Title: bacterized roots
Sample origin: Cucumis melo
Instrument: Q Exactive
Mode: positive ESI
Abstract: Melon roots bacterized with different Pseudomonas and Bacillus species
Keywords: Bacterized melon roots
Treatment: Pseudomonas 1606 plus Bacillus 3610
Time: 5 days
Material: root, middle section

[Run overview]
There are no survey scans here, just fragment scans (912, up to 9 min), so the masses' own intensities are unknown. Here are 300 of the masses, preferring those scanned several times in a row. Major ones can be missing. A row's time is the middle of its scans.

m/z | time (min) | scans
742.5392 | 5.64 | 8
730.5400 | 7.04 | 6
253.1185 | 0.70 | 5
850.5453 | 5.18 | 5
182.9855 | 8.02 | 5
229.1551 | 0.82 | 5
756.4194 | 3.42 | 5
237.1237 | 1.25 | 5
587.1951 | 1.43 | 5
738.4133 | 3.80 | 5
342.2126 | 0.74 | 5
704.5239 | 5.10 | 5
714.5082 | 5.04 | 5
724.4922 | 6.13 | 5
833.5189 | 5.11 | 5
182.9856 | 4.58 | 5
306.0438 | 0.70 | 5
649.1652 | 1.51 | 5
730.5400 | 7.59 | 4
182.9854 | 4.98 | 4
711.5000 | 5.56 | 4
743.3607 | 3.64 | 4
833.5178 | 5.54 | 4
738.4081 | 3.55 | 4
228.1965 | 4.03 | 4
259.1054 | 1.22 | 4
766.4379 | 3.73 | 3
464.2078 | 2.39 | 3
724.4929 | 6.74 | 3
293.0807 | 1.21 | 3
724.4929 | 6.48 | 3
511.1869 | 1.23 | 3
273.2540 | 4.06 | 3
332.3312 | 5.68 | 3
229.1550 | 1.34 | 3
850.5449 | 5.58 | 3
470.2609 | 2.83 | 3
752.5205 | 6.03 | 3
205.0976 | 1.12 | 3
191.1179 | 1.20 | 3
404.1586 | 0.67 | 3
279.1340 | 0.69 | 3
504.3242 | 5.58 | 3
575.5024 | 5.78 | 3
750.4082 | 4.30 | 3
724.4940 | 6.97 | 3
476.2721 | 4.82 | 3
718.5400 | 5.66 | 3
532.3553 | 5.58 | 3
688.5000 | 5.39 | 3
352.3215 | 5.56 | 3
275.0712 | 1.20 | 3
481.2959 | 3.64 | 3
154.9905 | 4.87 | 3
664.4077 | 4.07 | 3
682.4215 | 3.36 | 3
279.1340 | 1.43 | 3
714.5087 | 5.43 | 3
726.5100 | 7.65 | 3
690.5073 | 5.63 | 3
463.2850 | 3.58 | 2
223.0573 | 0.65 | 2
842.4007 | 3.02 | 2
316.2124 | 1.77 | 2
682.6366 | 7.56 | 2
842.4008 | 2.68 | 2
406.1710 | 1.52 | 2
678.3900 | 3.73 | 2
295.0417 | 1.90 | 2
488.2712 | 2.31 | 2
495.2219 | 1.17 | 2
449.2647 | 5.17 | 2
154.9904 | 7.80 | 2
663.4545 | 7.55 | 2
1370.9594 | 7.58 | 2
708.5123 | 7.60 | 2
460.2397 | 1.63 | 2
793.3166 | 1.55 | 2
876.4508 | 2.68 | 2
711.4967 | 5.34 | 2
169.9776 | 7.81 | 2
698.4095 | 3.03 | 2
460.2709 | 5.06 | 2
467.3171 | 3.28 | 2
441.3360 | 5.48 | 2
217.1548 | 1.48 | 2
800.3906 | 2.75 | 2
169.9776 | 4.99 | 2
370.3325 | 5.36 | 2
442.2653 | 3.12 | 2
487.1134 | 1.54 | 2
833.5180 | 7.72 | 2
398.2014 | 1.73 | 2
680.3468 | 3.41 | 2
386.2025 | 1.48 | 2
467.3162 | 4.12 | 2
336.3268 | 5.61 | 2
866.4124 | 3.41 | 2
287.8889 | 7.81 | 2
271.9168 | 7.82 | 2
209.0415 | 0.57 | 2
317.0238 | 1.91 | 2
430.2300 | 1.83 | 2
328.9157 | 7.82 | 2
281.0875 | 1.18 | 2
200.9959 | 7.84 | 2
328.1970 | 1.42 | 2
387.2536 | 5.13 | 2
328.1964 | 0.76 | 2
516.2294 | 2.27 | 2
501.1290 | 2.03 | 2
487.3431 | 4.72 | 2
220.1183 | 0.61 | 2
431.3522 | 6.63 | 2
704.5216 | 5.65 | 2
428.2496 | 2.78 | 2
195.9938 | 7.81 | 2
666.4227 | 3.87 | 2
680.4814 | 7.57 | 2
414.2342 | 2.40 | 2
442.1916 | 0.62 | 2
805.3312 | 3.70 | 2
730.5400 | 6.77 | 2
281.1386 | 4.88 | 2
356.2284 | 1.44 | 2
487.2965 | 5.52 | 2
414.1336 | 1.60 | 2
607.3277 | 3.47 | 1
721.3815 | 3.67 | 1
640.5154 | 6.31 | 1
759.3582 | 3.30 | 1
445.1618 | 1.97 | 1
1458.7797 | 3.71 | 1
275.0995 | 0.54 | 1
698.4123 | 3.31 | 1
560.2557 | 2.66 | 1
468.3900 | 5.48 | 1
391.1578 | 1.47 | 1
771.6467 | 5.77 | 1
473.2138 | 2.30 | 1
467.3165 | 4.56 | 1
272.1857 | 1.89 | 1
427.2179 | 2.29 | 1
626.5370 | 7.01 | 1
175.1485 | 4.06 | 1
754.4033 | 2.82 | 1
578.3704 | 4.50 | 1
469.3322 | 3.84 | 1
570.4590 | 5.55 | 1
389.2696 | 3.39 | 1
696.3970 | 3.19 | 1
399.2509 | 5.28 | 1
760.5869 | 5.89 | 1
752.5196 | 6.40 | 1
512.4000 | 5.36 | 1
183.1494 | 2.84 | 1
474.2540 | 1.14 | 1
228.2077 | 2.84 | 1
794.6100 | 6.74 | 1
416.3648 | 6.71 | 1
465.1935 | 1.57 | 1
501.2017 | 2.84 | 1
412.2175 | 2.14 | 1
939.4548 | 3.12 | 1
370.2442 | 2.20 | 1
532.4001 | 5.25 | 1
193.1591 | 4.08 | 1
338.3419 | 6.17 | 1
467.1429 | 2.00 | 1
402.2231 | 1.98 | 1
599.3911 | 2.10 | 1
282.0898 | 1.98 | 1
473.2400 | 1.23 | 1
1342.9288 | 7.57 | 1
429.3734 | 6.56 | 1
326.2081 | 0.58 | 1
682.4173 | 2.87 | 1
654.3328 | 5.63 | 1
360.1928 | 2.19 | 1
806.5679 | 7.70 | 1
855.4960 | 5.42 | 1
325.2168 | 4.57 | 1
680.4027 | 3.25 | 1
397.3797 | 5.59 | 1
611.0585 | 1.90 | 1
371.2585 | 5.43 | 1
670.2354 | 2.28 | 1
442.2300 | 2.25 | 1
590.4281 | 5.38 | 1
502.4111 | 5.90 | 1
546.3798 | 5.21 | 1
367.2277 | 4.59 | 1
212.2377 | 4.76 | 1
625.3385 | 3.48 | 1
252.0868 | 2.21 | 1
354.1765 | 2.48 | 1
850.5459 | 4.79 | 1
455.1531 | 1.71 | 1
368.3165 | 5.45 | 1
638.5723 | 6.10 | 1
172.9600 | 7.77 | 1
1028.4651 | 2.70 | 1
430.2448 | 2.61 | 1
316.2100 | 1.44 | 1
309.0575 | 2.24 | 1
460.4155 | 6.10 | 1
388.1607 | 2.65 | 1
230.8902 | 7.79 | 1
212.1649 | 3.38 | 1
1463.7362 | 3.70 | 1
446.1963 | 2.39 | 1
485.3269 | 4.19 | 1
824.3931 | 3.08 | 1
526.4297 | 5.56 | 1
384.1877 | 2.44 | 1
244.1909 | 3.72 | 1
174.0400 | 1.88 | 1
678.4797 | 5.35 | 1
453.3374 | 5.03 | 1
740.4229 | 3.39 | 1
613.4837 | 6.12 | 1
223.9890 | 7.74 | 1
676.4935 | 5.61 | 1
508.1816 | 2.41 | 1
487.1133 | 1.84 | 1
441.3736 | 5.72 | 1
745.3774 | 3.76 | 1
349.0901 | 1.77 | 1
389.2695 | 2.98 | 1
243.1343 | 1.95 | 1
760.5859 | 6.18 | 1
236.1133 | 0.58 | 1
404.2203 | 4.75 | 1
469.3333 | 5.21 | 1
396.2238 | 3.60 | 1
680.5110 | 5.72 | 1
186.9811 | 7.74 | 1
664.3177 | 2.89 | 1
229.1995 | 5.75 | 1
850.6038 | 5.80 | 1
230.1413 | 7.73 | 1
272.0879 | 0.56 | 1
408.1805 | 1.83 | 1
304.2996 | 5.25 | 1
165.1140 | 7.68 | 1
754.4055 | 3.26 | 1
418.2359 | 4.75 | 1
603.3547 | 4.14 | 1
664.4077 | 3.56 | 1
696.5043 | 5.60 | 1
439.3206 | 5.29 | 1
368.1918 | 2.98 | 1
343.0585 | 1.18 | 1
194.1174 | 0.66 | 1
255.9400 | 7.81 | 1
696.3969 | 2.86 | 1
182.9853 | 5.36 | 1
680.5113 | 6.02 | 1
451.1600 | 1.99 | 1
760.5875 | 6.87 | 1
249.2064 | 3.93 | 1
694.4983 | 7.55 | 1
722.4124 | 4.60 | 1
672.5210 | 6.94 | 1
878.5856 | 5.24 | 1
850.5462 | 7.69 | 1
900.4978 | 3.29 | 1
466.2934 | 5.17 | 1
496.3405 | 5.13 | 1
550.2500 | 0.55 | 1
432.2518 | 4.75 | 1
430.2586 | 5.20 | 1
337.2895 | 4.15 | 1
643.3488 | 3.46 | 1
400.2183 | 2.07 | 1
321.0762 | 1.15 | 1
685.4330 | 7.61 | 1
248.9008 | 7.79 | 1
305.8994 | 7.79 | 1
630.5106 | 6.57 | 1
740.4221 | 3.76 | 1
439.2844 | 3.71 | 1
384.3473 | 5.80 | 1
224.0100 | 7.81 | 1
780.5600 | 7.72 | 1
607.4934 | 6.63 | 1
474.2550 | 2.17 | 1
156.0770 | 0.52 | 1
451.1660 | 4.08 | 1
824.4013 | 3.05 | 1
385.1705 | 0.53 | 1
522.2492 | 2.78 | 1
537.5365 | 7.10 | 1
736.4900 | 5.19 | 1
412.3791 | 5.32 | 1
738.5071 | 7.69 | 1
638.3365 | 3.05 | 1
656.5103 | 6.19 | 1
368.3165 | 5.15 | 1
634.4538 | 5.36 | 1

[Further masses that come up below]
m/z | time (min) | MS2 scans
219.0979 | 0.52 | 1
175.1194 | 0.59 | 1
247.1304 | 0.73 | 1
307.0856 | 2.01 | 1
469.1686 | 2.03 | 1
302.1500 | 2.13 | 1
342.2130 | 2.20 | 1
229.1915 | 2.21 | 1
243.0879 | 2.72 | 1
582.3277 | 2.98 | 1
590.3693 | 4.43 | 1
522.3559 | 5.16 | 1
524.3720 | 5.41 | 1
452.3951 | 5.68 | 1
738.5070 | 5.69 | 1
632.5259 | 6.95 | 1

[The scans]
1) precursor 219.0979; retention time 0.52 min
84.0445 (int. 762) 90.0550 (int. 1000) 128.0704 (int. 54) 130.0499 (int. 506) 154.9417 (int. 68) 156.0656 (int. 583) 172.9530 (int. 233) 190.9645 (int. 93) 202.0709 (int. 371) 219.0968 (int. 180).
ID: [M+H]+ of C8H14N2O5. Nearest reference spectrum Gamma-Glutamylalanine, C(C)(NC(=O)CCC(N)C(=O)O)C(=O)O; the fit is partial, so an isomer is as likely. Compound class: Organic acids and derivatives / Carboxylic acids and derivatives.
Peak assignments: m/z 219.0968 C8H15N2O5+ precursor; m/z 202.0709 C8H12NO5+ loss of NH3; m/z 156.0656 C7H10NO3+ loss of CH5NO2; m/z 130.0499 C5H8NO3+ loss of C3H7NO2; m/z 128.0704 C6H10NO2+ loss of C2H5NO3; m/z 90.0550 C3H8NO2+ loss of C5H7NO3; m/z 84.0445 C4H6NO+ loss of C4H9NO4

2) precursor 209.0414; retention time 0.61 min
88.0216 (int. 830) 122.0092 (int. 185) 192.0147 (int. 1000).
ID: [M+H]+ of C6H12N2O2S2, probably 2-amino-3-(dimethylcarbamothioylsulfanyl)propanoic acid, CN(C)C(=S)SCC(N)C(=O)O. Likely class: Carboxylic acids and derivatives.
Peak assignments: m/z 192.0147 C6H10NO2S2+ loss of NH3; m/z 122.0092 C3H8NS2+ loss of C3H5NO2; m/z 88.0216 C3H6NS+ loss of C3H7NO2S
Possible structures for C6H12N2O2S2 [M+H]+ (probability): 2-amino-3-(dimethylcarbamothioylsulfanyl)propanoic acid, CN(C)C(=S)SCC(N)C(=O)O, p=75%; other, p=25%

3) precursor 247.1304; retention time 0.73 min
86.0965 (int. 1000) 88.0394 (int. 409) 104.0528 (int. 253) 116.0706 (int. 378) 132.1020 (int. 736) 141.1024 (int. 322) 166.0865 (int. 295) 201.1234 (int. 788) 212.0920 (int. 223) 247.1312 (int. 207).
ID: Level 3: C10H18N2O5 | [M+H]+ | aspartylleucine or isomer | CC(C)CC(NC(=O)C(N)CC(=O)O)C(=O)O. Belongs to Organic acids and derivatives > Carboxylic acids and derivatives.
Peak assignments: m/z 247.1312 C10H19N2O5+ precursor; m/z 212.0920 C10H14NO4+ loss of H2O + NH3; m/z 201.1234 C9H17N2O3+ loss of CH2O2; m/z 166.0865 C9H12NO2+; m/z 141.1024 C7H13N2O+ loss of C3H6O4; m/z 132.1020 C6H14NO2+ loss of C4H5NO3; m/z 116.0706 C5H10NO2+ loss of C5H9NO3; m/z 88.0394 C3H6NO2+ loss of C7H13NO3; m/z 86.0965 C5H12N+ loss of C5H7NO5

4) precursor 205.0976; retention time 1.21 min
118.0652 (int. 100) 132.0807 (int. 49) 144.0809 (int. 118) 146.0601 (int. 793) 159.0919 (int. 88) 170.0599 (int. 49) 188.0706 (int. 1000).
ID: [M+H]+, C11H12N2O2, NC(Cc1c[nH]c2ccccc12)C(=O)O, Tryptophan [level 2] Could also be O=C(O)CNCc1c[nH]c2ccccc12. Compound class: Organoheterocyclic compounds / Indoles and derivatives.
Peak assignments: m/z 188.0706 C11H10NO2+ loss of NH3; m/z 170.0599 C11H8NO+ loss of H2O + NH3; m/z 159.0919 C10H11N2+ loss of CH2O2; m/z 146.0601 C9H8NO+ loss of C2H5NO; m/z 144.0809 C10H10N+ loss of CH3NO2; m/z 132.0807 C9H10N+ loss of C2H3NO2; m/z 118.0652 C8H8N+ loss of C3H5NO2

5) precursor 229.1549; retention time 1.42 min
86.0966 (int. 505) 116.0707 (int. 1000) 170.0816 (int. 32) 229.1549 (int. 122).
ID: Tentatively H-Ile-Pro-OH, CCC(C)C(N)C(=O)N1CCCC1C(=O)O or a related isomer (C11H20N2O3, [M+H]+). Likely class: Carboxylic acids and derivatives.
Peak assignments: m/z 229.1549 C11H21N2O3+ precursor; m/z 116.0707 C5H10NO2+ loss of C6H11NO; m/z 86.0966 C5H12N+ loss of C6H9NO3
Possible structures for C11H20N2O3 [M+H]+ (probability): H-Ile-Pro-OH, CCC(C)C(N)C(=O)N1CCCC1C(=O)O, p=43%; Leucylproline, CC(C)CC(N)C(=O)N1CCCC1C(=O)O, p=26%; other, p=31%

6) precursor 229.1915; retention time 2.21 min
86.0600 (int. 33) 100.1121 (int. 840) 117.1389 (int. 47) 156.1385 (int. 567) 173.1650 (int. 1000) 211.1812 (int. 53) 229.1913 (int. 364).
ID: [M+H]+ of C12H24N2O2, probably N-[6-(propanoylamino)hexyl]propanamide, CCC(=O)NCCCCCCNC(=O)CC. Likely class: Carboxylic acids and derivatives.
Peak assignments: m/z 229.1913 C12H25N2O2+ precursor; m/z 211.1812 C12H23N2O+ loss of H2O; m/z 173.1650 C9H21N2O+ loss of C3H4O; m/z 156.1385 C9H18NO+ loss of C3H7NO; m/z 117.1389 C6H17N2+ loss of C6H8O2; m/z 100.1121 C6H14N+ loss of C6H11NO2
Possible structures for C12H24N2O2 [M+H]+ (probability): N-[6-(propanoylamino)hexyl]propanamide, CCC(=O)NCCCCCCNC(=O)CC, p=74%; other, p=26%

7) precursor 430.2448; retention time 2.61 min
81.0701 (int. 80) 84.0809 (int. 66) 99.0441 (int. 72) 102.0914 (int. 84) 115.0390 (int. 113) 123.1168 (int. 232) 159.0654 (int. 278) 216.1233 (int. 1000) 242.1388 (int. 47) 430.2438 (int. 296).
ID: [M+H]+ of C21H35NO8, probably COC(=O)CCC(=O)OCCN1C(C)(C)CC(OC(=O)CCC(=O)OC)CC1(C)C. Likely class: Carboxylic acids and derivatives.
Peak assignments: m/z 430.2438 C21H36NO8+ precursor; m/z 242.1388 C12H20NO4+ loss of C9H16O4; m/z 216.1233 C10H18NO4+; m/z 159.0654 C7H11O4+; m/z 123.1168 C9H15+; m/z 115.0390 C5H7O3+; m/z 102.0914 C5H12NO+; m/z 99.0441 C5H7O2+; m/z 84.0809 C5H10N+ tetrahydropyridinium (piperidine type); m/z 81.0701 C6H9+
Possible structures for C21H35NO8 [M+H]+ (probability): COC(=O)CCC(=O)OCCN1C(C)(C)CC(OC(=O)CCC(=O)OC)CC1(C)C, p=78%; other, p=22%

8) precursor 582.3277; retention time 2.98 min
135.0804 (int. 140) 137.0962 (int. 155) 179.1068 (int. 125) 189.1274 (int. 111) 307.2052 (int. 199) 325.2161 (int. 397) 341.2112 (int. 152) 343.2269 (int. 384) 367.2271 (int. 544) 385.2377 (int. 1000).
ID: Tentatively CC(=O)C1C(O)CC2(C)C3CC=C4C(CC(OC5OC(CO)C(O)C(O)C5O)C(=O)C4(C)C)C3(C)C(=O)CC12C or a related isomer (C30H44O10, [M+NH4]+). Likely class: Steroids and steroid derivatives.
Peak assignments: m/z 385.2377 C24H33O4+ loss of C6H15NO6; m/z 343.2269 C22H31O3+; m/z 341.2112 C22H29O3+; m/z 325.2161 C22H29O2+; m/z 307.2052 C22H27O+; m/z 189.1274 C13H17O+; m/z 179.1068 C11H15O2+; m/z 137.0962 C9H13O+; m/z 135.0804 C9H11O+
Possible structures for C30H44O10 [M+NH4]+ (probability): CC(=O)C1C(O)CC2(C)C3CC=C4C(CC(OC5OC(CO)C(O)C(O)C5O)C(=O)C4(C)C)C3(C)C(=O)CC12C, p=39%; other, p=61%

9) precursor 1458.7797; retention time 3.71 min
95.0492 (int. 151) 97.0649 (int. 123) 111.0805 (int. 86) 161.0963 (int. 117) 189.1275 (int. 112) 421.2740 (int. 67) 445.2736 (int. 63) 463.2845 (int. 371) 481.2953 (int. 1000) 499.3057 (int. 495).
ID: Tentatively Cucurbitacin B 2-O-beta-D-glucoside, CC(=O)OC(C)(C)C=CC(=O)C(C)(O)C1C(O)CC2(C)C3CC=C4C(CC(OC5OC(CO)C(O)C(O)C5O)C(=O)C4(C)C)C3(C)C(=O)CC12C or a related isomer (C38H56O13, [2M+NH4]+). Likely class: Steroids and steroid derivatives. Another ion of the same compound would help confirm this.
Peak assignments: m/z 499.3057 C30H43O6+; m/z 481.2953 C30H41O5+; m/z 463.2845 C30H39O4+; m/z 445.2736 C30H37O3+; m/z 421.2740 C28H37O3+; m/z 189.1275 C13H17O+; m/z 161.0963 C11H13O+; m/z 111.0805 C7H11O+; m/z 97.0649 C6H9O+; m/z 95.0492 C6H7O+

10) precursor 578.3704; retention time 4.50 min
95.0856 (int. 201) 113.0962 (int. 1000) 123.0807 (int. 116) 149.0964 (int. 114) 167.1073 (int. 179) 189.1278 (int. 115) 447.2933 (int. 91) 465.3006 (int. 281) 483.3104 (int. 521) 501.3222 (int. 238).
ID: Level 3: C32H48O8 | [M+NH4]+ | Dihydrocucurbitacin b or isomer | CC(=O)OC(C)(C)CCC(=O)C(C)(O)C1C(O)CC2(C)C3CC=C4C(CC(O)C(=O)C4(C)C)C3(C)C(=O)CC12C. Compound class: Lipids and lipid-like molecules > Steroids and steroid derivatives.
Peak assignments: m/z 501.3222 C30H45O6+ loss of C2H7NO2; m/z 483.3104 C30H43O5+; m/z 465.3006 C30H41O4+; m/z 189.1278 C13H17O+; m/z 167.1073 C10H15O2+; m/z 149.0964 C10H13O+; m/z 123.0807 C8H11O+; m/z 113.0962 C7H13O+; m/z 95.0856 C7H11+

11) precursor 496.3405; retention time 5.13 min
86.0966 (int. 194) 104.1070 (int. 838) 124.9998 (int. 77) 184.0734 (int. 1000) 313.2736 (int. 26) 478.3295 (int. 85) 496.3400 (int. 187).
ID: [M+H]+ of LPC 16:0, C24H50NO7P (rule-based lipid annotation). The spectrum gives chain length, not branching or attachment site.
Peak assignments: m/z 496.3400 C24H51NO7P+ precursor; m/z 478.3295 C24H49NO6P+ loss of H2O; m/z 184.0734 C5H15NO4P+; m/z 124.9998 C2H6O4P+; m/z 104.1070 C5H14NO+; m/z 86.0966 C5H12N+

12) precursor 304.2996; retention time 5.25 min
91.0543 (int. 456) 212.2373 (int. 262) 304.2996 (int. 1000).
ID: [M]+ of C21H38N: Benzododecinium, CCCCCCCCCCCC[N+](C)(C)Cc1ccccc1, or an isomer much like it. Likely class: Benzene and substituted derivatives.
Peak assignments: m/z 304.2996 C21H38N+ precursor; m/z 212.2373 C14H30N+ loss of C7H8; m/z 91.0543 C7H7+

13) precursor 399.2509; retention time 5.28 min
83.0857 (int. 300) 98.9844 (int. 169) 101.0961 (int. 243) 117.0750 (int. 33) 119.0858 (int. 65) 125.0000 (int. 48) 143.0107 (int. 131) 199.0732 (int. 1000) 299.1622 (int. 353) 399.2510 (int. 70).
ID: Putatively Tri(butoxyethyl)phosphate (C18H39O7P, [M+H]+): O=P(OCCOCCCC)(OCCOCCCC)OCCOCCCC A positional isomer or stereoisomer could give the same spectrum. Class: Organic acids and derivatives / Organic phosphoric acids and derivatives.
Peak assignments: m/z 399.2510 C18H40O7P+ precursor; m/z 299.1622 C12H28O6P+ loss of C6H12O; m/z 199.0732 C6H16O5P+; m/z 143.0107 C2H8O5P+; m/z 125.0000 C2H6O4P+; m/z 101.0961 C6H13O+; m/z 98.9844 H4O4P+; m/z 83.0857 C6H11+

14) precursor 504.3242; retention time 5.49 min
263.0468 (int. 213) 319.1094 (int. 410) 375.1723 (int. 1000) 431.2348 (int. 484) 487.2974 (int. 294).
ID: [M+NH4]+ of C29H43O4P; best candidate, uncertain: CC(C)(C)c1cc2c(c(C(C)(C)C)c1)OP(=O)(O)Oc1c(cc(C(C)(C)C)cc1C(C)(C)C)C2.
Peak assignments: m/z 487.2974 C29H44O4P+ loss of NH3; m/z 431.2348 C25H36O4P+ loss of C4H11N; m/z 375.1723 C21H28O4P+ loss of C8H19N; m/z 319.1094 C17H20O4P+ loss of C12H27N; m/z 263.0468 C13H12O4P+
Possible structures for C29H43O4P [M+NH4]+ (probability): CC(C)(C)c1cc2c(c(C(C)(C)C)c1)OP(=O)(O)Oc1c(cc(C(C)(C)C)cc1C(C)(C)C)C2, p=63%; other, p=37%

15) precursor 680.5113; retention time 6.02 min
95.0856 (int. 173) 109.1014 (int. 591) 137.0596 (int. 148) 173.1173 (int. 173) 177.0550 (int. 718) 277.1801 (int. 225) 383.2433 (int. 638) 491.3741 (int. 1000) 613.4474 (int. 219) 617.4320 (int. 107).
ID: Tentatively COc1cc(C=CC(=O)OCCCCCCCCCCCCCCCCCCCCCCCCCC(=O)OCC(O)CO)ccc1O or a related isomer (C39H66O8, [M+NH4]+). Likely class: Cinnamic acids and derivatives.
Peak assignments: m/z 613.4474 C38H61O6+; m/z 491.3741 C30H51O5+ loss of C9H19NO3; m/z 383.2433 C21H35O6+; m/z 277.1801 C17H25O3+; m/z 177.0550 C10H9O3+; m/z 173.1173 C9H17O3+; m/z 137.0596 C8H9O2+; m/z 109.1014 C8H13+; m/z 95.0856 C7H11+

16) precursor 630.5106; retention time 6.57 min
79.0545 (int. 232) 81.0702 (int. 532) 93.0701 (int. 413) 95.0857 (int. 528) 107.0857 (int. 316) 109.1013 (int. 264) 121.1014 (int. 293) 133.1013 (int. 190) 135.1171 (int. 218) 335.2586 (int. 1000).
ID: Level 3: DG 18:3_18:3 | C39H64O5 | [M+NH4]+.
Peak assignments: m/z 335.2586 C21H35O3+; m/z 135.1171 C10H15+; m/z 133.1013 C10H13+; m/z 121.1014 C9H13+; m/z 109.1013 C8H13+; m/z 107.0857 C8H11+; m/z 95.0857 C7H11+; m/z 93.0701 C7H9+; m/z 81.0702 C6H9+; m/z 79.0545 C6H7+

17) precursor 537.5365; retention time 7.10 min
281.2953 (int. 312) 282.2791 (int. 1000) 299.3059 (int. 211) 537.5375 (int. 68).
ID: Likely N-[2-(hexadecanoylamino)ethyl]hexadecanamide, CCCCCCCCCCCCCCCC(=O)NCCNC(=O)CCCCCCCCCCCCCCC or a close isomer (C34H68N2O2, [M+H]+). Likely class: Fatty Acyls.
Peak assignments: m/z 537.5375 C34H69N2O2+ precursor; m/z 299.3059 C18H39N2O+; m/z 282.2791 C18H36NO+; m/z 281.2953 C18H37N2+

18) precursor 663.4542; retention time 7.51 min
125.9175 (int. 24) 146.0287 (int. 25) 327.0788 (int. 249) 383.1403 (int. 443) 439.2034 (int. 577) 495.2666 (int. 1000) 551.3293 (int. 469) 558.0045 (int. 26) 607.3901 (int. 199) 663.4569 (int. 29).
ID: [M+H]+ of C42H63O4P, probably Tris(2,4-di-tert-butylphenyl)phosphate, CC(C)(C)c1ccc(OP(=O)(Oc2ccc(C(C)(C)C)cc2C(C)(C)C)Oc2ccc(C(C)(C)C)cc2C(C)(C)C)c(C(C)(C)C)c1. Likely class: Organic phosphoric acids and derivatives.
Peak assignments: m/z 663.4569 C42H64O4P+ precursor; m/z 607.3901 C38H56O4P+ loss of C4H8; m/z 551.3293 C34H48O4P+ loss of C8H16; m/z 495.2666 C30H40O4P+ loss of C12H24; m/z 439.2034 C26H32O4P+; m/z 383.1403 C22H24O4P+; m/z 327.0788 C18H16O4P+
Possible structures for C42H63O4P [M+H]+ (probability): Tris(2,4-di-tert-butylphenyl)phosphate, CC(C)(C)c1ccc(OP(=O)(Oc2ccc(C(C)(C)C)cc2C(C)(C)C)Oc2ccc(C(C)(C)C)cc2C(C)(C)C)c(C(C)(C)C)c1, p=77%; tris(3,5-ditert-butylphenyl) phosphate, CC(C)(C)c1cc(OP(=O)(Oc2cc(C(C)(C)C)cc(C(C)(C)C)c2)Oc2cc(C(C)(C)C)cc(C(C)(C)C)c2)cc(C(C)(C)C)c1, p=4%; other, p=19%

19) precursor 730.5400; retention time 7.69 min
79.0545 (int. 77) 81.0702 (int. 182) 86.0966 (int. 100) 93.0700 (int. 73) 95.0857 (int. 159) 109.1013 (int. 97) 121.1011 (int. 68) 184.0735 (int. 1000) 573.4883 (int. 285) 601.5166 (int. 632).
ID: [M+H]+ of PC 32:2, C40H76NO8P (rule-based lipid annotation).
Peak assignments: m/z 573.4883 C37H65O4+; m/z 184.0735 C5H15NO4P+; m/z 121.1011 C9H13+; m/z 109.1013 C8H13+; m/z 95.0857 C7H11+; m/z 93.0700 C7H9+; m/z 86.0966 C5H12N+; m/z 81.0702 C6H9+; m/z 79.0545 C6H7+

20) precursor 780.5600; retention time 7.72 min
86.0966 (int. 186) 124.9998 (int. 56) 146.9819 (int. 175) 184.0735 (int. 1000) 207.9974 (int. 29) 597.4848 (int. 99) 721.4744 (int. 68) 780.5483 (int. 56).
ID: Likely the lipid PC 36:5 (C44H78NO8P, [M+H]+).
Peak assignments: m/z 780.5483 C44H79NO8P+ precursor; m/z 597.4848 C32H70O7P+ loss of C12H9NO; m/z 184.0735 C5H15NO4P+; m/z 124.9998 C2H6O4P+; m/z 86.0966 C5H12N+

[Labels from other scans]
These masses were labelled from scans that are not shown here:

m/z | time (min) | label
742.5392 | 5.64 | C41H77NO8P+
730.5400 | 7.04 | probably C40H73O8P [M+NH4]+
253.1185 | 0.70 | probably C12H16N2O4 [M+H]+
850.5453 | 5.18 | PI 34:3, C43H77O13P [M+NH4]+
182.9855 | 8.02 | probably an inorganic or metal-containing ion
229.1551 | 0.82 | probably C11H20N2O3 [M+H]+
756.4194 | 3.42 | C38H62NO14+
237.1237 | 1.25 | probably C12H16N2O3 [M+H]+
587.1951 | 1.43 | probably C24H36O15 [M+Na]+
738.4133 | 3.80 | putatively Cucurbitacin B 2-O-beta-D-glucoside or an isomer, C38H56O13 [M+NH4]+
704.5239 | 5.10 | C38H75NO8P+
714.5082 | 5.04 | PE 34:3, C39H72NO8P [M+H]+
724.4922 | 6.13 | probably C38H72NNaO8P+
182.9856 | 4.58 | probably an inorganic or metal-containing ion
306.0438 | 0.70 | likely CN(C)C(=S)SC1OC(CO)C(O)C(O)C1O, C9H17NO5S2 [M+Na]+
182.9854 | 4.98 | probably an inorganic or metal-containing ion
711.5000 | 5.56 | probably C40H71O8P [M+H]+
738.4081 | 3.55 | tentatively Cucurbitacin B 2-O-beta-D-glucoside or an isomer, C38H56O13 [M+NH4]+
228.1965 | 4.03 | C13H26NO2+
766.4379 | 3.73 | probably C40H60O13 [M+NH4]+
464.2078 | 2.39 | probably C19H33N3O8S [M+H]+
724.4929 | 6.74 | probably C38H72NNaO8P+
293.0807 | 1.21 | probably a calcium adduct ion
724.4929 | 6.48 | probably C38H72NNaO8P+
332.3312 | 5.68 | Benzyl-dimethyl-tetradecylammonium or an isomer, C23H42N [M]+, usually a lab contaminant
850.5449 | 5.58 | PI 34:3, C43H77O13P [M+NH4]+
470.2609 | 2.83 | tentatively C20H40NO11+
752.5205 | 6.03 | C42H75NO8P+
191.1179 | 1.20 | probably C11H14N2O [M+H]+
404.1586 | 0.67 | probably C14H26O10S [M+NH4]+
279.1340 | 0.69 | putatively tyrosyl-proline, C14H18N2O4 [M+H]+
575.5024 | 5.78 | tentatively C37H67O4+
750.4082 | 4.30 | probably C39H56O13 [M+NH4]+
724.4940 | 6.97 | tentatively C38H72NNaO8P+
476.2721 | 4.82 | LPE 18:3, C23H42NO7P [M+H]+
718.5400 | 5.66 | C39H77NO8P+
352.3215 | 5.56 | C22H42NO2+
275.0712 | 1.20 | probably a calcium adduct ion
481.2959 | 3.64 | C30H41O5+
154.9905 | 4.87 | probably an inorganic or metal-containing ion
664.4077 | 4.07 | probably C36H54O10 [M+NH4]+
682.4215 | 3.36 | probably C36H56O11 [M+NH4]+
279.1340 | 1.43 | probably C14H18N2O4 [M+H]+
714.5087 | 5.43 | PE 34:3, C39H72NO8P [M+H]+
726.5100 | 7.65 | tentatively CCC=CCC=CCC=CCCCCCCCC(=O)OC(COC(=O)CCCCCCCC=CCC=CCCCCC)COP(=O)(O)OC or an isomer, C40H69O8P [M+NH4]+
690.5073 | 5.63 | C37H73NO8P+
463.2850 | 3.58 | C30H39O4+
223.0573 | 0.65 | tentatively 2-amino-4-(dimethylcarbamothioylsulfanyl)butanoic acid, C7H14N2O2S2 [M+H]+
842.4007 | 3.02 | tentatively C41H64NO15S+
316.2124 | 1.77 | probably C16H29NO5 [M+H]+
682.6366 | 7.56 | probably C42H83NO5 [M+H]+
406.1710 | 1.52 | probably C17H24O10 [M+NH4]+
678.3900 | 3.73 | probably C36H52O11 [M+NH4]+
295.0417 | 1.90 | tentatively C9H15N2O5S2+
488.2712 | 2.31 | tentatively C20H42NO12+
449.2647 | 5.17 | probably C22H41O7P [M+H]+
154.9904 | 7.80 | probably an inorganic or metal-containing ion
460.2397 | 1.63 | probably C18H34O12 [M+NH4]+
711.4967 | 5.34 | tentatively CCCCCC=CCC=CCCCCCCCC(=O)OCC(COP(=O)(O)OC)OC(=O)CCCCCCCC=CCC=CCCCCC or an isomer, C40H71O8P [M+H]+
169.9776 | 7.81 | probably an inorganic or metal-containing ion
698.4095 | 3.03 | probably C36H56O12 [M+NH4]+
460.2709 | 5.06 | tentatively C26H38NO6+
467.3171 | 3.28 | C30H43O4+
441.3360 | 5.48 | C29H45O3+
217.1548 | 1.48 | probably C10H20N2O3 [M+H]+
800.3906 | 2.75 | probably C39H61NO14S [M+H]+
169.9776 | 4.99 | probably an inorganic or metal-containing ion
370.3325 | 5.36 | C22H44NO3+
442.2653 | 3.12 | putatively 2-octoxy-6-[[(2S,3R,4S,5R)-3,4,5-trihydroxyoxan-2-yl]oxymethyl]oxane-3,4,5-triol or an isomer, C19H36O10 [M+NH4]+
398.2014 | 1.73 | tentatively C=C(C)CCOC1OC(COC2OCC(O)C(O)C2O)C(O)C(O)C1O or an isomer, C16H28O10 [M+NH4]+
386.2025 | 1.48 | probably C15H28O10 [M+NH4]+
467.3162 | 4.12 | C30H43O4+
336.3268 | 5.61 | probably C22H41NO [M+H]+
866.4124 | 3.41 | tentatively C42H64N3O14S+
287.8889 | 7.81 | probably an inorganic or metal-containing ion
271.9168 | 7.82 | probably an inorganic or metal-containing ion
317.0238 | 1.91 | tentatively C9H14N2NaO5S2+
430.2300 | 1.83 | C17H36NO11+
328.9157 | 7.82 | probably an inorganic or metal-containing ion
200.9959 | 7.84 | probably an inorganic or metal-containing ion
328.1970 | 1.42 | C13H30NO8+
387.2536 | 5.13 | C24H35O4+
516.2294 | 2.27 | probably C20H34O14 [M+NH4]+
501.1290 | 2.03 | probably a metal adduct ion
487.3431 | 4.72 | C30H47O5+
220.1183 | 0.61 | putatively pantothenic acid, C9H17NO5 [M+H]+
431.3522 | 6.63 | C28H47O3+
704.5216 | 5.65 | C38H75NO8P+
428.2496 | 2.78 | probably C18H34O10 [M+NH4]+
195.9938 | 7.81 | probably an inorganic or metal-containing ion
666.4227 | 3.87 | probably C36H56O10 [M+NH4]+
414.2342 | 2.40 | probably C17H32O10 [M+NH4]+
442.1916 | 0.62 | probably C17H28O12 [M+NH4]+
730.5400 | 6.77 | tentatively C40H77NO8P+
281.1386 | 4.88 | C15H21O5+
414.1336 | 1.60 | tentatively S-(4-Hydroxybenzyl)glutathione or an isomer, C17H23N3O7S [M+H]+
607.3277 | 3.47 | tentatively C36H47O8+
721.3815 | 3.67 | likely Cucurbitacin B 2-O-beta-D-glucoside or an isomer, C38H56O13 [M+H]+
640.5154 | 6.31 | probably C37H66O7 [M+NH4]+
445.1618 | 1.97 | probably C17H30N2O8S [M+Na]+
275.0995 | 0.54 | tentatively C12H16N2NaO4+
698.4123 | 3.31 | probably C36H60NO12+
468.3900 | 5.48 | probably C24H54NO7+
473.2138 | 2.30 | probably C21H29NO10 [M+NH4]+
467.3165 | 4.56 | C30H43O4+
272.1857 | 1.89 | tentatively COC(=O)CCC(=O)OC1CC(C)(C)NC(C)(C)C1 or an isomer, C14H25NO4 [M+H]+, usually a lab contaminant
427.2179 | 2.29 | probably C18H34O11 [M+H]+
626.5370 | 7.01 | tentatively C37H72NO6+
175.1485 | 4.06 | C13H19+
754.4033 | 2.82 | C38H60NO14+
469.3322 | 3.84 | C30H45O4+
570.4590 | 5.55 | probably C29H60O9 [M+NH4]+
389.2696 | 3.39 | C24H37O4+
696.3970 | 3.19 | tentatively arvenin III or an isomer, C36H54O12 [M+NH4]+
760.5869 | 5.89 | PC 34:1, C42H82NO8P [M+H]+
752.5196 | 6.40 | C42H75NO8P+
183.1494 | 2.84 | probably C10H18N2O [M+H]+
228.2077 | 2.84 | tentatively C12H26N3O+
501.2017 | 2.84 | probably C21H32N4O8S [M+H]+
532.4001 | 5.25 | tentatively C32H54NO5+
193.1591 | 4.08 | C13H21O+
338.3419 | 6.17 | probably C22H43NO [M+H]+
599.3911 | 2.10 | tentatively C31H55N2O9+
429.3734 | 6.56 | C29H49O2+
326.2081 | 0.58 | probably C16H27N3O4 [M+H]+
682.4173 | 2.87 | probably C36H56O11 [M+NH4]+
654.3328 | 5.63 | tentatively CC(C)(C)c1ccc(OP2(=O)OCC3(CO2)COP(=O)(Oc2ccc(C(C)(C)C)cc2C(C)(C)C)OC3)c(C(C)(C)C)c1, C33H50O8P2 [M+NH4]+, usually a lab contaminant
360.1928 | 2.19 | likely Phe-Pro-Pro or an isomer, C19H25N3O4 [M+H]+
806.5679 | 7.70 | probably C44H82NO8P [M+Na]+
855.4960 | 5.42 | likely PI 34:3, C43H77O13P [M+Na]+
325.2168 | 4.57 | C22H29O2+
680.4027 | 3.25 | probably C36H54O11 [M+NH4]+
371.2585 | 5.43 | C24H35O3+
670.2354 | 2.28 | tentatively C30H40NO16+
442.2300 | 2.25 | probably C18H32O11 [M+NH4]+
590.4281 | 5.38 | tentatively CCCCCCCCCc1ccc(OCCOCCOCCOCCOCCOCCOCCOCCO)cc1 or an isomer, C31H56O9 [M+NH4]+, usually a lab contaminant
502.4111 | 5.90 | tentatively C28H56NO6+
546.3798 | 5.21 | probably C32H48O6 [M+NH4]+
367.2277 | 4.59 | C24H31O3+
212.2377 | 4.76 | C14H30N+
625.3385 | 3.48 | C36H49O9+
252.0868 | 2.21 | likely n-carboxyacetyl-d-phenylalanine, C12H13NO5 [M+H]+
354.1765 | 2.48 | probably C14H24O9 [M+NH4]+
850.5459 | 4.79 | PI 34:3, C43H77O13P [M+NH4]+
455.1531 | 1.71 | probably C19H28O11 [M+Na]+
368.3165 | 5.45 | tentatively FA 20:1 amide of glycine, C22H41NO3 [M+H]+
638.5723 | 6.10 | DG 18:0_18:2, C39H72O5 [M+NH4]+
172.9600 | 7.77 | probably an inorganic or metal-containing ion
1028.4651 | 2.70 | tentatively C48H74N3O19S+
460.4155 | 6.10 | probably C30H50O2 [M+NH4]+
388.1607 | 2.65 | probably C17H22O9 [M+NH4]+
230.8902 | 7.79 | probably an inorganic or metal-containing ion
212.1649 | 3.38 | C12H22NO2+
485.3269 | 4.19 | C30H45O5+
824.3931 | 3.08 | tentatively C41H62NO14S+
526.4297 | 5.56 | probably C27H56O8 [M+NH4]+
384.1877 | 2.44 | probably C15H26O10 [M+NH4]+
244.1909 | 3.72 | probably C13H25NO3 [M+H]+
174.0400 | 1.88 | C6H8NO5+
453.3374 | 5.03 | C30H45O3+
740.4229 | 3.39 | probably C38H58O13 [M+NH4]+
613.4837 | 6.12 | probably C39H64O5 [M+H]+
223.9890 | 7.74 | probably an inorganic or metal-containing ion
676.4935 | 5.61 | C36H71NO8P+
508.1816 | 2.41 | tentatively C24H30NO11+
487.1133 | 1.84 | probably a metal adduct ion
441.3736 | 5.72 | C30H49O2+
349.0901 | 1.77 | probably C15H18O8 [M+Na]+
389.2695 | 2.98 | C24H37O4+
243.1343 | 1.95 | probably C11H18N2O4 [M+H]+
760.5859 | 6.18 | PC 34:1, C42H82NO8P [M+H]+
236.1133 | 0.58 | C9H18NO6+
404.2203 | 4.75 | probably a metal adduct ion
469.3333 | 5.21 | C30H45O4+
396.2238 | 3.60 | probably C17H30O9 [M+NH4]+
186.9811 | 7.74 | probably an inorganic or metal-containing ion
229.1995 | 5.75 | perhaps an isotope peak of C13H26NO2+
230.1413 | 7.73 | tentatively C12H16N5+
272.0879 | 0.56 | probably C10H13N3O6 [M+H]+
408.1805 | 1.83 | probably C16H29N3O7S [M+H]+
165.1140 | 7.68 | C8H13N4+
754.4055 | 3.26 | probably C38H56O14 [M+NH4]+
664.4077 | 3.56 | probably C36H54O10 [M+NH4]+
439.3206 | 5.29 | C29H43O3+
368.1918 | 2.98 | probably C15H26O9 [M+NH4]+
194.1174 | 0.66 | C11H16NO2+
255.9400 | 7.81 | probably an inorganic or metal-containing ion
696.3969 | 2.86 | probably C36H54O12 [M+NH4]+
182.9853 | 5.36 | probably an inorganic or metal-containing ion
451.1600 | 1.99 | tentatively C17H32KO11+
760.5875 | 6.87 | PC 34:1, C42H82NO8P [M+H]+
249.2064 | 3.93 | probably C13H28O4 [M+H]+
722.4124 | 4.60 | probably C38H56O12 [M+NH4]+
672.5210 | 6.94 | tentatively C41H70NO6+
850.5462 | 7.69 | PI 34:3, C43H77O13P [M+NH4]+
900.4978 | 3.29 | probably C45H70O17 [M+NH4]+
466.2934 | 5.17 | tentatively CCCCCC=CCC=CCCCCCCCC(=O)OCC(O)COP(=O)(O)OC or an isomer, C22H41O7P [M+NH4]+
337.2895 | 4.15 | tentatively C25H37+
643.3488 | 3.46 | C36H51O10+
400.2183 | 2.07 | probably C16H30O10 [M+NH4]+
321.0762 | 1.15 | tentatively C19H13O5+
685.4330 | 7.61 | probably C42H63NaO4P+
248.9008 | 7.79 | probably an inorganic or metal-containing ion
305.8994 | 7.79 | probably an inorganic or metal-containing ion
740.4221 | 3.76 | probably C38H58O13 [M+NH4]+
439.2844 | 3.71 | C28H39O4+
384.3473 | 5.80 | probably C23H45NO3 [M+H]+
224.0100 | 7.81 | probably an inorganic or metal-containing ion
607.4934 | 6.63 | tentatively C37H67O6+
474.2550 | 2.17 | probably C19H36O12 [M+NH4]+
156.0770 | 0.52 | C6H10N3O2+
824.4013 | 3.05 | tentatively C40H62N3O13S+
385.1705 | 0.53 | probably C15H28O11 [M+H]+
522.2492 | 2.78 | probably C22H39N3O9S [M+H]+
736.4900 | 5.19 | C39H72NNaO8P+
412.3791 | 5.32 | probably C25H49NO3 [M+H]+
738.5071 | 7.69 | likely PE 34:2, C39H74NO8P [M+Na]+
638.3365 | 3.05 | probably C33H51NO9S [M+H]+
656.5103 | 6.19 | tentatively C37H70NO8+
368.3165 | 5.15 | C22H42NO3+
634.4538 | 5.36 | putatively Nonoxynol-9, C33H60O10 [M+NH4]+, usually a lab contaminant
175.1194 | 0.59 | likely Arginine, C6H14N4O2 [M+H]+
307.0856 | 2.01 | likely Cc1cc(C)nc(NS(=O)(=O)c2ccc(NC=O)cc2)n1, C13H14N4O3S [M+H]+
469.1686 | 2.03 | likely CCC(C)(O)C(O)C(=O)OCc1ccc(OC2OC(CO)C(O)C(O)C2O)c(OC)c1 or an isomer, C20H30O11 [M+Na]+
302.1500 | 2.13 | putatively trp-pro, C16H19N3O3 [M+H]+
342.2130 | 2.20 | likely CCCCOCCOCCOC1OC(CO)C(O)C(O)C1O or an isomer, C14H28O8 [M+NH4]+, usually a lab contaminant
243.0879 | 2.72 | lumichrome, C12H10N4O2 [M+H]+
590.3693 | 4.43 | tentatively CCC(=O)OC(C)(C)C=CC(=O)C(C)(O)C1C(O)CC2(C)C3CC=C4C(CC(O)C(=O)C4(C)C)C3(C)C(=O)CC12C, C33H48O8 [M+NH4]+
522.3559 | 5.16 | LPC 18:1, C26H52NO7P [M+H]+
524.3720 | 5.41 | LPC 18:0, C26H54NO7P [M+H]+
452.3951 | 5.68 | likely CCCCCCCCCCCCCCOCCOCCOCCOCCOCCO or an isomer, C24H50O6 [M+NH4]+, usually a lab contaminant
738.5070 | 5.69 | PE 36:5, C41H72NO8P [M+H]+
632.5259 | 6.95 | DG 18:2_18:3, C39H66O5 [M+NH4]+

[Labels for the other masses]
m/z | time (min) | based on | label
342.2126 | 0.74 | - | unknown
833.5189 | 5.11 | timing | probably [M+H]+ of the molecule that gives 850.5453 (PI 34:3)
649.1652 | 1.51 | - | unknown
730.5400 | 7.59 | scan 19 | PC 32:2, C40H76NO8P [M+H]+
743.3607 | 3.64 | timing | probably [M+Na]+ of the molecule that gives 721.3815 (likely Cucurbitacin B 2-O-beta-D-glucoside or an isomer)
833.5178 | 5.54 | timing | probably [M+H]+ of the molecule that gives 850.5449 (PI 34:3)
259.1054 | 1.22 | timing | probably [M+Na]+ of the molecule that gives 237.1237 (C12H16N2O3)
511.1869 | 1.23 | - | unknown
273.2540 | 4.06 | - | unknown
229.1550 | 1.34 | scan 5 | tentatively H-Ile-Pro-OH or an isomer, C11H20N2O3 [M+H]+
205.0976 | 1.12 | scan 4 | putatively Tryptophan or an isomer, C11H12N2O2 [M+H]+
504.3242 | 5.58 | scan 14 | tentatively CC(C)(C)c1cc2c(c(C(C)(C)C)c1)OP(=O)(O)Oc1c(cc(C(C)(C)C)cc1C(C)(C)C)C2, C29H43O4P [M+NH4]+, usually a lab contaminant
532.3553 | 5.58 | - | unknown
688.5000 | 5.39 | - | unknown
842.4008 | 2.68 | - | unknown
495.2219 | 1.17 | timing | probably [2M+Na]+ of the molecule that gives 237.1237 (C12H16N2O3)
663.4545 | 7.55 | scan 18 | likely Tris(2,4-di-tert-butylphenyl)phosphate, C42H63O4P [M+H]+, usually a lab contaminant
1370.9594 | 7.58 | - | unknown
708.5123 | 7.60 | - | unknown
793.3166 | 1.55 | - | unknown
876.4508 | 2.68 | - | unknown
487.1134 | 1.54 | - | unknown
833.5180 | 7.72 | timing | probably [M+H]+ of the molecule that gives 850.5462 (PI 34:3)
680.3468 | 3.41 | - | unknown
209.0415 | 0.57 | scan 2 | likely 2-amino-3-(dimethylcarbamothioylsulfanyl)propanoic acid, C6H12N2O2S2 [M+H]+
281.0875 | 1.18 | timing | probably [M+2Na-H]+ of the molecule that gives 237.1237 (C12H16N2O3)
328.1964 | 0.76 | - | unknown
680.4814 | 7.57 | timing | probably [M+NH4]+ of the molecule that gives 663.4545 (likely Tris(2,4-di-tert-butylphenyl)phosphate), usually a lab contaminant
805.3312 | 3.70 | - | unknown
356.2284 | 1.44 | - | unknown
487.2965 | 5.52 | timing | probably [M+H]+ of the molecule that gives 504.3242 (C29H43O4P), usually a lab contaminant
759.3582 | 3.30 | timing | probably [M+Na]+ of the molecule that gives 754.4055 (C38H56O14)
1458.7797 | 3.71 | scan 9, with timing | probably [2M+NH4]+ of the molecule that gives 721.3815 (likely Cucurbitacin B 2-O-beta-D-glucoside or an isomer)
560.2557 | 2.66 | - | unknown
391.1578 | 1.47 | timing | probably [M+Na]+ of the molecule that gives 386.2025 (C15H28O10)
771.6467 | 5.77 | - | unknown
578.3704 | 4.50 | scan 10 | tentatively Dihydrocucurbitacin b or an isomer, C32H48O8 [M+NH4]+
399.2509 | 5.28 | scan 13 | putatively Tri(butoxyethyl)phosphate, C18H39O7P [M+H]+, usually a lab contaminant
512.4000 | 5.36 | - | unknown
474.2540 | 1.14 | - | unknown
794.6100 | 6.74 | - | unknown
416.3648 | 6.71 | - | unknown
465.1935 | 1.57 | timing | probably [M+Na]+ of the molecule that gives 460.2397 (C18H34O12)
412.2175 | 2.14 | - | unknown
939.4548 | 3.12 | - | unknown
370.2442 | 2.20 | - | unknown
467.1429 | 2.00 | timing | probably [M+2Na-H]+ of the molecule that gives 445.1618 (C17H30N2O8S)
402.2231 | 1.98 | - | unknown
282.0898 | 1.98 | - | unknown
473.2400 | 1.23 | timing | probably [2M+H]+ of the molecule that gives 237.1237 (C12H16N2O3)
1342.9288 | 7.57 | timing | probably [2M+NH4]+ of the molecule that gives 663.4545 (likely Tris(2,4-di-tert-butylphenyl)phosphate), usually a lab contaminant
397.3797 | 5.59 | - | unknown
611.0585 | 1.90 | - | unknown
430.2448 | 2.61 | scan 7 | likely COC(=O)CCC(=O)OCCN1C(C)(C)CC(OC(=O)CCC(=O)OC)CC1(C)C, C21H35NO8 [M+H]+, usually a lab contaminant
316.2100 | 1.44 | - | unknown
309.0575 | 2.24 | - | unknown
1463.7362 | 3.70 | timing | probably [2M+Na]+ of the molecule that gives 721.3815 (likely Cucurbitacin B 2-O-beta-D-glucoside or an isomer)
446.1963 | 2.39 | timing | probably [M+H-H2O]+ of the molecule that gives 464.2078 (C19H33N3O8S)
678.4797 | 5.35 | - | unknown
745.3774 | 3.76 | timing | probably [M+Na]+ of the molecule that gives 740.4221 (C38H58O13)
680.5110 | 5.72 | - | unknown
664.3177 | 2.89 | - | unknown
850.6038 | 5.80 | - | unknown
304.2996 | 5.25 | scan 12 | Benzododecinium or an isomer, C21H38N [M]+, usually a lab contaminant
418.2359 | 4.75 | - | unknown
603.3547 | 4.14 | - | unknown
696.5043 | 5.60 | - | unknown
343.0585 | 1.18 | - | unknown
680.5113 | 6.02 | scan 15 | tentatively COc1cc(C=CC(=O)OCCCCCCCCCCCCCCCCCCCCCCCCCC(=O)OCC(O)CO)ccc1O or an isomer, C39H66O8 [M+NH4]+
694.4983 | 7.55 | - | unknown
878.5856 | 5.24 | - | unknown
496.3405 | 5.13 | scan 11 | LPC 16:0, C24H50NO7P [M+H]+
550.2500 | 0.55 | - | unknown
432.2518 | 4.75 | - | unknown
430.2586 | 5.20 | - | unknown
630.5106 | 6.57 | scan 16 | DG 18:3_18:3, C39H64O5 [M+NH4]+
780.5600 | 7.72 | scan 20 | likely PC 36:5, C44H78NO8P [M+H]+
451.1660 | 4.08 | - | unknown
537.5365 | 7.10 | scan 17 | likely N-[2-(hexadecanoylamino)ethyl]hexadecanamide or an isomer, C34H68N2O2 [M+H]+, usually a lab contaminant
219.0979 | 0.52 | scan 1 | tentatively Gamma-Glutamylalanine or an isomer, C8H14N2O5 [M+H]+
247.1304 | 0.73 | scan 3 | tentatively aspartylleucine or an isomer, C10H18N2O5 [M+H]+
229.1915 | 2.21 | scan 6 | likely N-[6-(propanoylamino)hexyl]propanamide, C12H24N2O2 [M+H]+
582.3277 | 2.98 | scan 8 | tentatively CC(=O)C1C(O)CC2(C)C3CC=C4C(CC(OC5OC(CO)C(O)C(O)C5O)C(=O)C4(C)C)C3(C)C(=O)CC12C or an isomer, C30H44O10 [M+NH4]+

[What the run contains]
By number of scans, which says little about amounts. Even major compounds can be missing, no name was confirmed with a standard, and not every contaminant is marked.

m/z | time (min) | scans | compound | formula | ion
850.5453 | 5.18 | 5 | PI 34:3 | C43H77O13P | [M+NH4]+
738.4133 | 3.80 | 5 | putatively Cucurbitacin B 2-O-beta-D-glucoside or an isomer | C38H56O13 | [M+NH4]+
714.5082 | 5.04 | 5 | PE 34:3 | C39H72NO8P | [M+H]+
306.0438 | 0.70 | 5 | likely CN(C)C(=S)SC1OC(CO)C(O)C(O)C1O | C9H17NO5S2 | [M+Na]+
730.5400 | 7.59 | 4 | PC 32:2 | C40H76NO8P | [M+H]+
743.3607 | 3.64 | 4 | likely Cucurbitacin B 2-O-beta-D-glucoside or an isomer | C38H56O13 | probably [M+Na]+
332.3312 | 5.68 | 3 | Benzyl-dimethyl-tetradecylammonium or an isomer, usually a lab contaminant | C23H42N | [M]+
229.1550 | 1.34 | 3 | tentatively H-Ile-Pro-OH or an isomer | C11H20N2O3 | [M+H]+
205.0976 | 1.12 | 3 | putatively Tryptophan or an isomer | C11H12N2O2 | [M+H]+
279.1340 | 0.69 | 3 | putatively tyrosyl-proline | C14H18N2O4 | [M+H]+
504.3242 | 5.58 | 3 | tentatively CC(C)(C)c1cc2c(c(C(C)(C)C)c1)OP(=O)(O)Oc1c(cc(C(C)(C)C)cc1C(C)(C)C)C2, usually a lab contaminant | C29H43O4P | [M+NH4]+
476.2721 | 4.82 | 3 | LPE 18:3 | C23H42NO7P | [M+H]+
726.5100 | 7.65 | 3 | tentatively CCC=CCC=CCC=CCCCCCCCC(=O)OC(COC(=O)CCCCCCCC=CCC=CCCCCC)COP(=O)(O)OC or an isomer | C40H69O8P | [M+NH4]+
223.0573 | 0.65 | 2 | tentatively 2-amino-4-(dimethylcarbamothioylsulfanyl)butanoic acid | C7H14N2O2S2 | [M+H]+
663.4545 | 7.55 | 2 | likely Tris(2,4-di-tert-butylphenyl)phosphate, usually a lab contaminant | C42H63O4P | [M+H]+
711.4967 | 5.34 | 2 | tentatively CCCCCC=CCC=CCCCCCCCC(=O)OCC(COP(=O)(O)OC)OC(=O)CCCCCCCC=CCC=CCCCCC or an isomer | C40H71O8P | [M+H]+
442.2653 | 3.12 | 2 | putatively 2-octoxy-6-[[(2S,3R,4S,5R)-3,4,5-trihydroxyoxan-2-yl]oxymethyl]oxane-3,4,5-triol or an isomer | C19H36O10 | [M+NH4]+
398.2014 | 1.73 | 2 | tentatively C=C(C)CCOC1OC(COC2OCC(O)C(O)C2O)C(O)C(O)C1O or an isomer | C16H28O10 | [M+NH4]+
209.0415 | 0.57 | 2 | likely 2-amino-3-(dimethylcarbamothioylsulfanyl)propanoic acid | C6H12N2O2S2 | [M+H]+
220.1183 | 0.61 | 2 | putatively pantothenic acid | C9H17NO5 | [M+H]+
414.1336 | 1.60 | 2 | tentatively S-(4-Hydroxybenzyl)glutathione or an isomer | C17H23N3O7S | [M+H]+
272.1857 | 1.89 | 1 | tentatively COC(=O)CCC(=O)OC1CC(C)(C)NC(C)(C)C1 or an isomer, usually a lab contaminant | C14H25NO4 | [M+H]+
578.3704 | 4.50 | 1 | tentatively Dihydrocucurbitacin b or an isomer | C32H48O8 | [M+NH4]+
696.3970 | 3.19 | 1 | tentatively arvenin III or an isomer | C36H54O12 | [M+NH4]+
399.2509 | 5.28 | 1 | putatively Tri(butoxyethyl)phosphate, usually a lab contaminant | C18H39O7P | [M+H]+
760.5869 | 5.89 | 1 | PC 34:1 | C42H82NO8P | [M+H]+
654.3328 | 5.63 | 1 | tentatively CC(C)(C)c1ccc(OP2(=O)OCC3(CO2)COP(=O)(Oc2ccc(C(C)(C)C)cc2C(C)(C)C)OC3)c(C(C)(C)C)c1, usually a lab contaminant | C33H50O8P2 | [M+NH4]+
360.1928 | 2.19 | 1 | likely Phe-Pro-Pro or an isomer | C19H25N3O4 | [M+H]+
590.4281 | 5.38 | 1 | tentatively CCCCCCCCCc1ccc(OCCOCCOCCOCCOCCOCCOCCOCCO)cc1 or an isomer, usually a lab contaminant | C31H56O9 | [M+NH4]+
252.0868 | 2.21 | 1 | likely n-carboxyacetyl-d-phenylalanine | C12H13NO5 | [M+H]+
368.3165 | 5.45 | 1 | tentatively FA 20:1 amide of glycine | C22H41NO3 | [M+H]+
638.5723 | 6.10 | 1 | DG 18:0_18:2 | C39H72O5 | [M+NH4]+
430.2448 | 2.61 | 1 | likely COC(=O)CCC(=O)OCCN1C(C)(C)CC(OC(=O)CCC(=O)OC)CC1(C)C, usually a lab contaminant | C21H35NO8 | [M+H]+
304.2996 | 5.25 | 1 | Benzododecinium or an isomer, usually a lab contaminant | C21H38N | [M]+
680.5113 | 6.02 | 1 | tentatively COc1cc(C=CC(=O)OCCCCCCCCCCCCCCCCCCCCCCCCCC(=O)OCC(O)CO)ccc1O or an isomer | C39H66O8 | [M+NH4]+
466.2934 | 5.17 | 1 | tentatively CCCCCC=CCC=CCCCCCCCC(=O)OCC(O)COP(=O)(O)OC or an isomer | C22H41O7P | [M+NH4]+
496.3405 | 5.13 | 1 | LPC 16:0 | C24H50NO7P | [M+H]+
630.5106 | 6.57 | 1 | DG 18:3_18:3 | C39H64O5 | [M+NH4]+
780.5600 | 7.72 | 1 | likely PC 36:5 | C44H78NO8P | [M+H]+
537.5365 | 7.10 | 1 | likely N-[2-(hexadecanoylamino)ethyl]hexadecanamide or an isomer, usually a lab contaminant | C34H68N2O2 | [M+H]+
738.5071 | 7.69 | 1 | likely PE 34:2 | C39H74NO8P | [M+Na]+
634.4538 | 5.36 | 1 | putatively Nonoxynol-9, usually a lab contaminant | C33H60O10 | [M+NH4]+
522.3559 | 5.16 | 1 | LPC 18:1 | C26H52NO7P | [M+H]+
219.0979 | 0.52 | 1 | tentatively Gamma-Glutamylalanine or an isomer | C8H14N2O5 | [M+H]+
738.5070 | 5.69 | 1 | PE 36:5 | C41H72NO8P | [M+H]+
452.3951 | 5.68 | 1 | likely CCCCCCCCCCCCCCOCCOCCOCCOCCOCCO or an isomer, usually a lab contaminant | C24H50O6 | [M+NH4]+
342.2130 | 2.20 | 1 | likely CCCCOCCOCCOC1OC(CO)C(O)C(O)C1O or an isomer, usually a lab contaminant | C14H28O8 | [M+NH4]+
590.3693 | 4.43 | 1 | tentatively CCC(=O)OC(C)(C)C=CC(=O)C(C)(O)C1C(O)CC2(C)C3CC=C4C(CC(O)C(=O)C4(C)C)C3(C)C(=O)CC12C | C33H48O8 | [M+NH4]+
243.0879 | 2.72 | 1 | lumichrome | C12H10N4O2 | [M+H]+
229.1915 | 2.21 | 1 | likely N-[6-(propanoylamino)hexyl]propanamide | C12H24N2O2 | [M+H]+
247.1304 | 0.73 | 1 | tentatively aspartylleucine or an isomer | C10H18N2O5 | [M+H]+
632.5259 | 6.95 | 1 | DG 18:2_18:3 | C39H66O5 | [M+NH4]+
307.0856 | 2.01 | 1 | likely Cc1cc(C)nc(NS(=O)(=O)c2ccc(NC=O)cc2)n1 | C13H14N4O3S | [M+H]+
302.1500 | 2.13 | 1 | putatively trp-pro | C16H19N3O3 | [M+H]+
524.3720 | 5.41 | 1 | LPC 18:0 | C26H54NO7P | [M+H]+
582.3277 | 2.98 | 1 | tentatively CC(=O)C1C(O)CC2(C)C3CC=C4C(CC(OC5OC(CO)C(O)C(O)C5O)C(=O)C4(C)C)C3(C)C(=O)CC12C or an isomer | C30H44O10 | [M+NH4]+
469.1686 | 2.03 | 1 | likely CCC(C)(O)C(O)C(=O)OCc1ccc(OC2OC(CO)C(O)C(O)C2O)c(OC)c1 or an isomer | C20H30O11 | [M+Na]+
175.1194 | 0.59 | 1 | likely Arginine | C6H14N4O2 | [M+H]+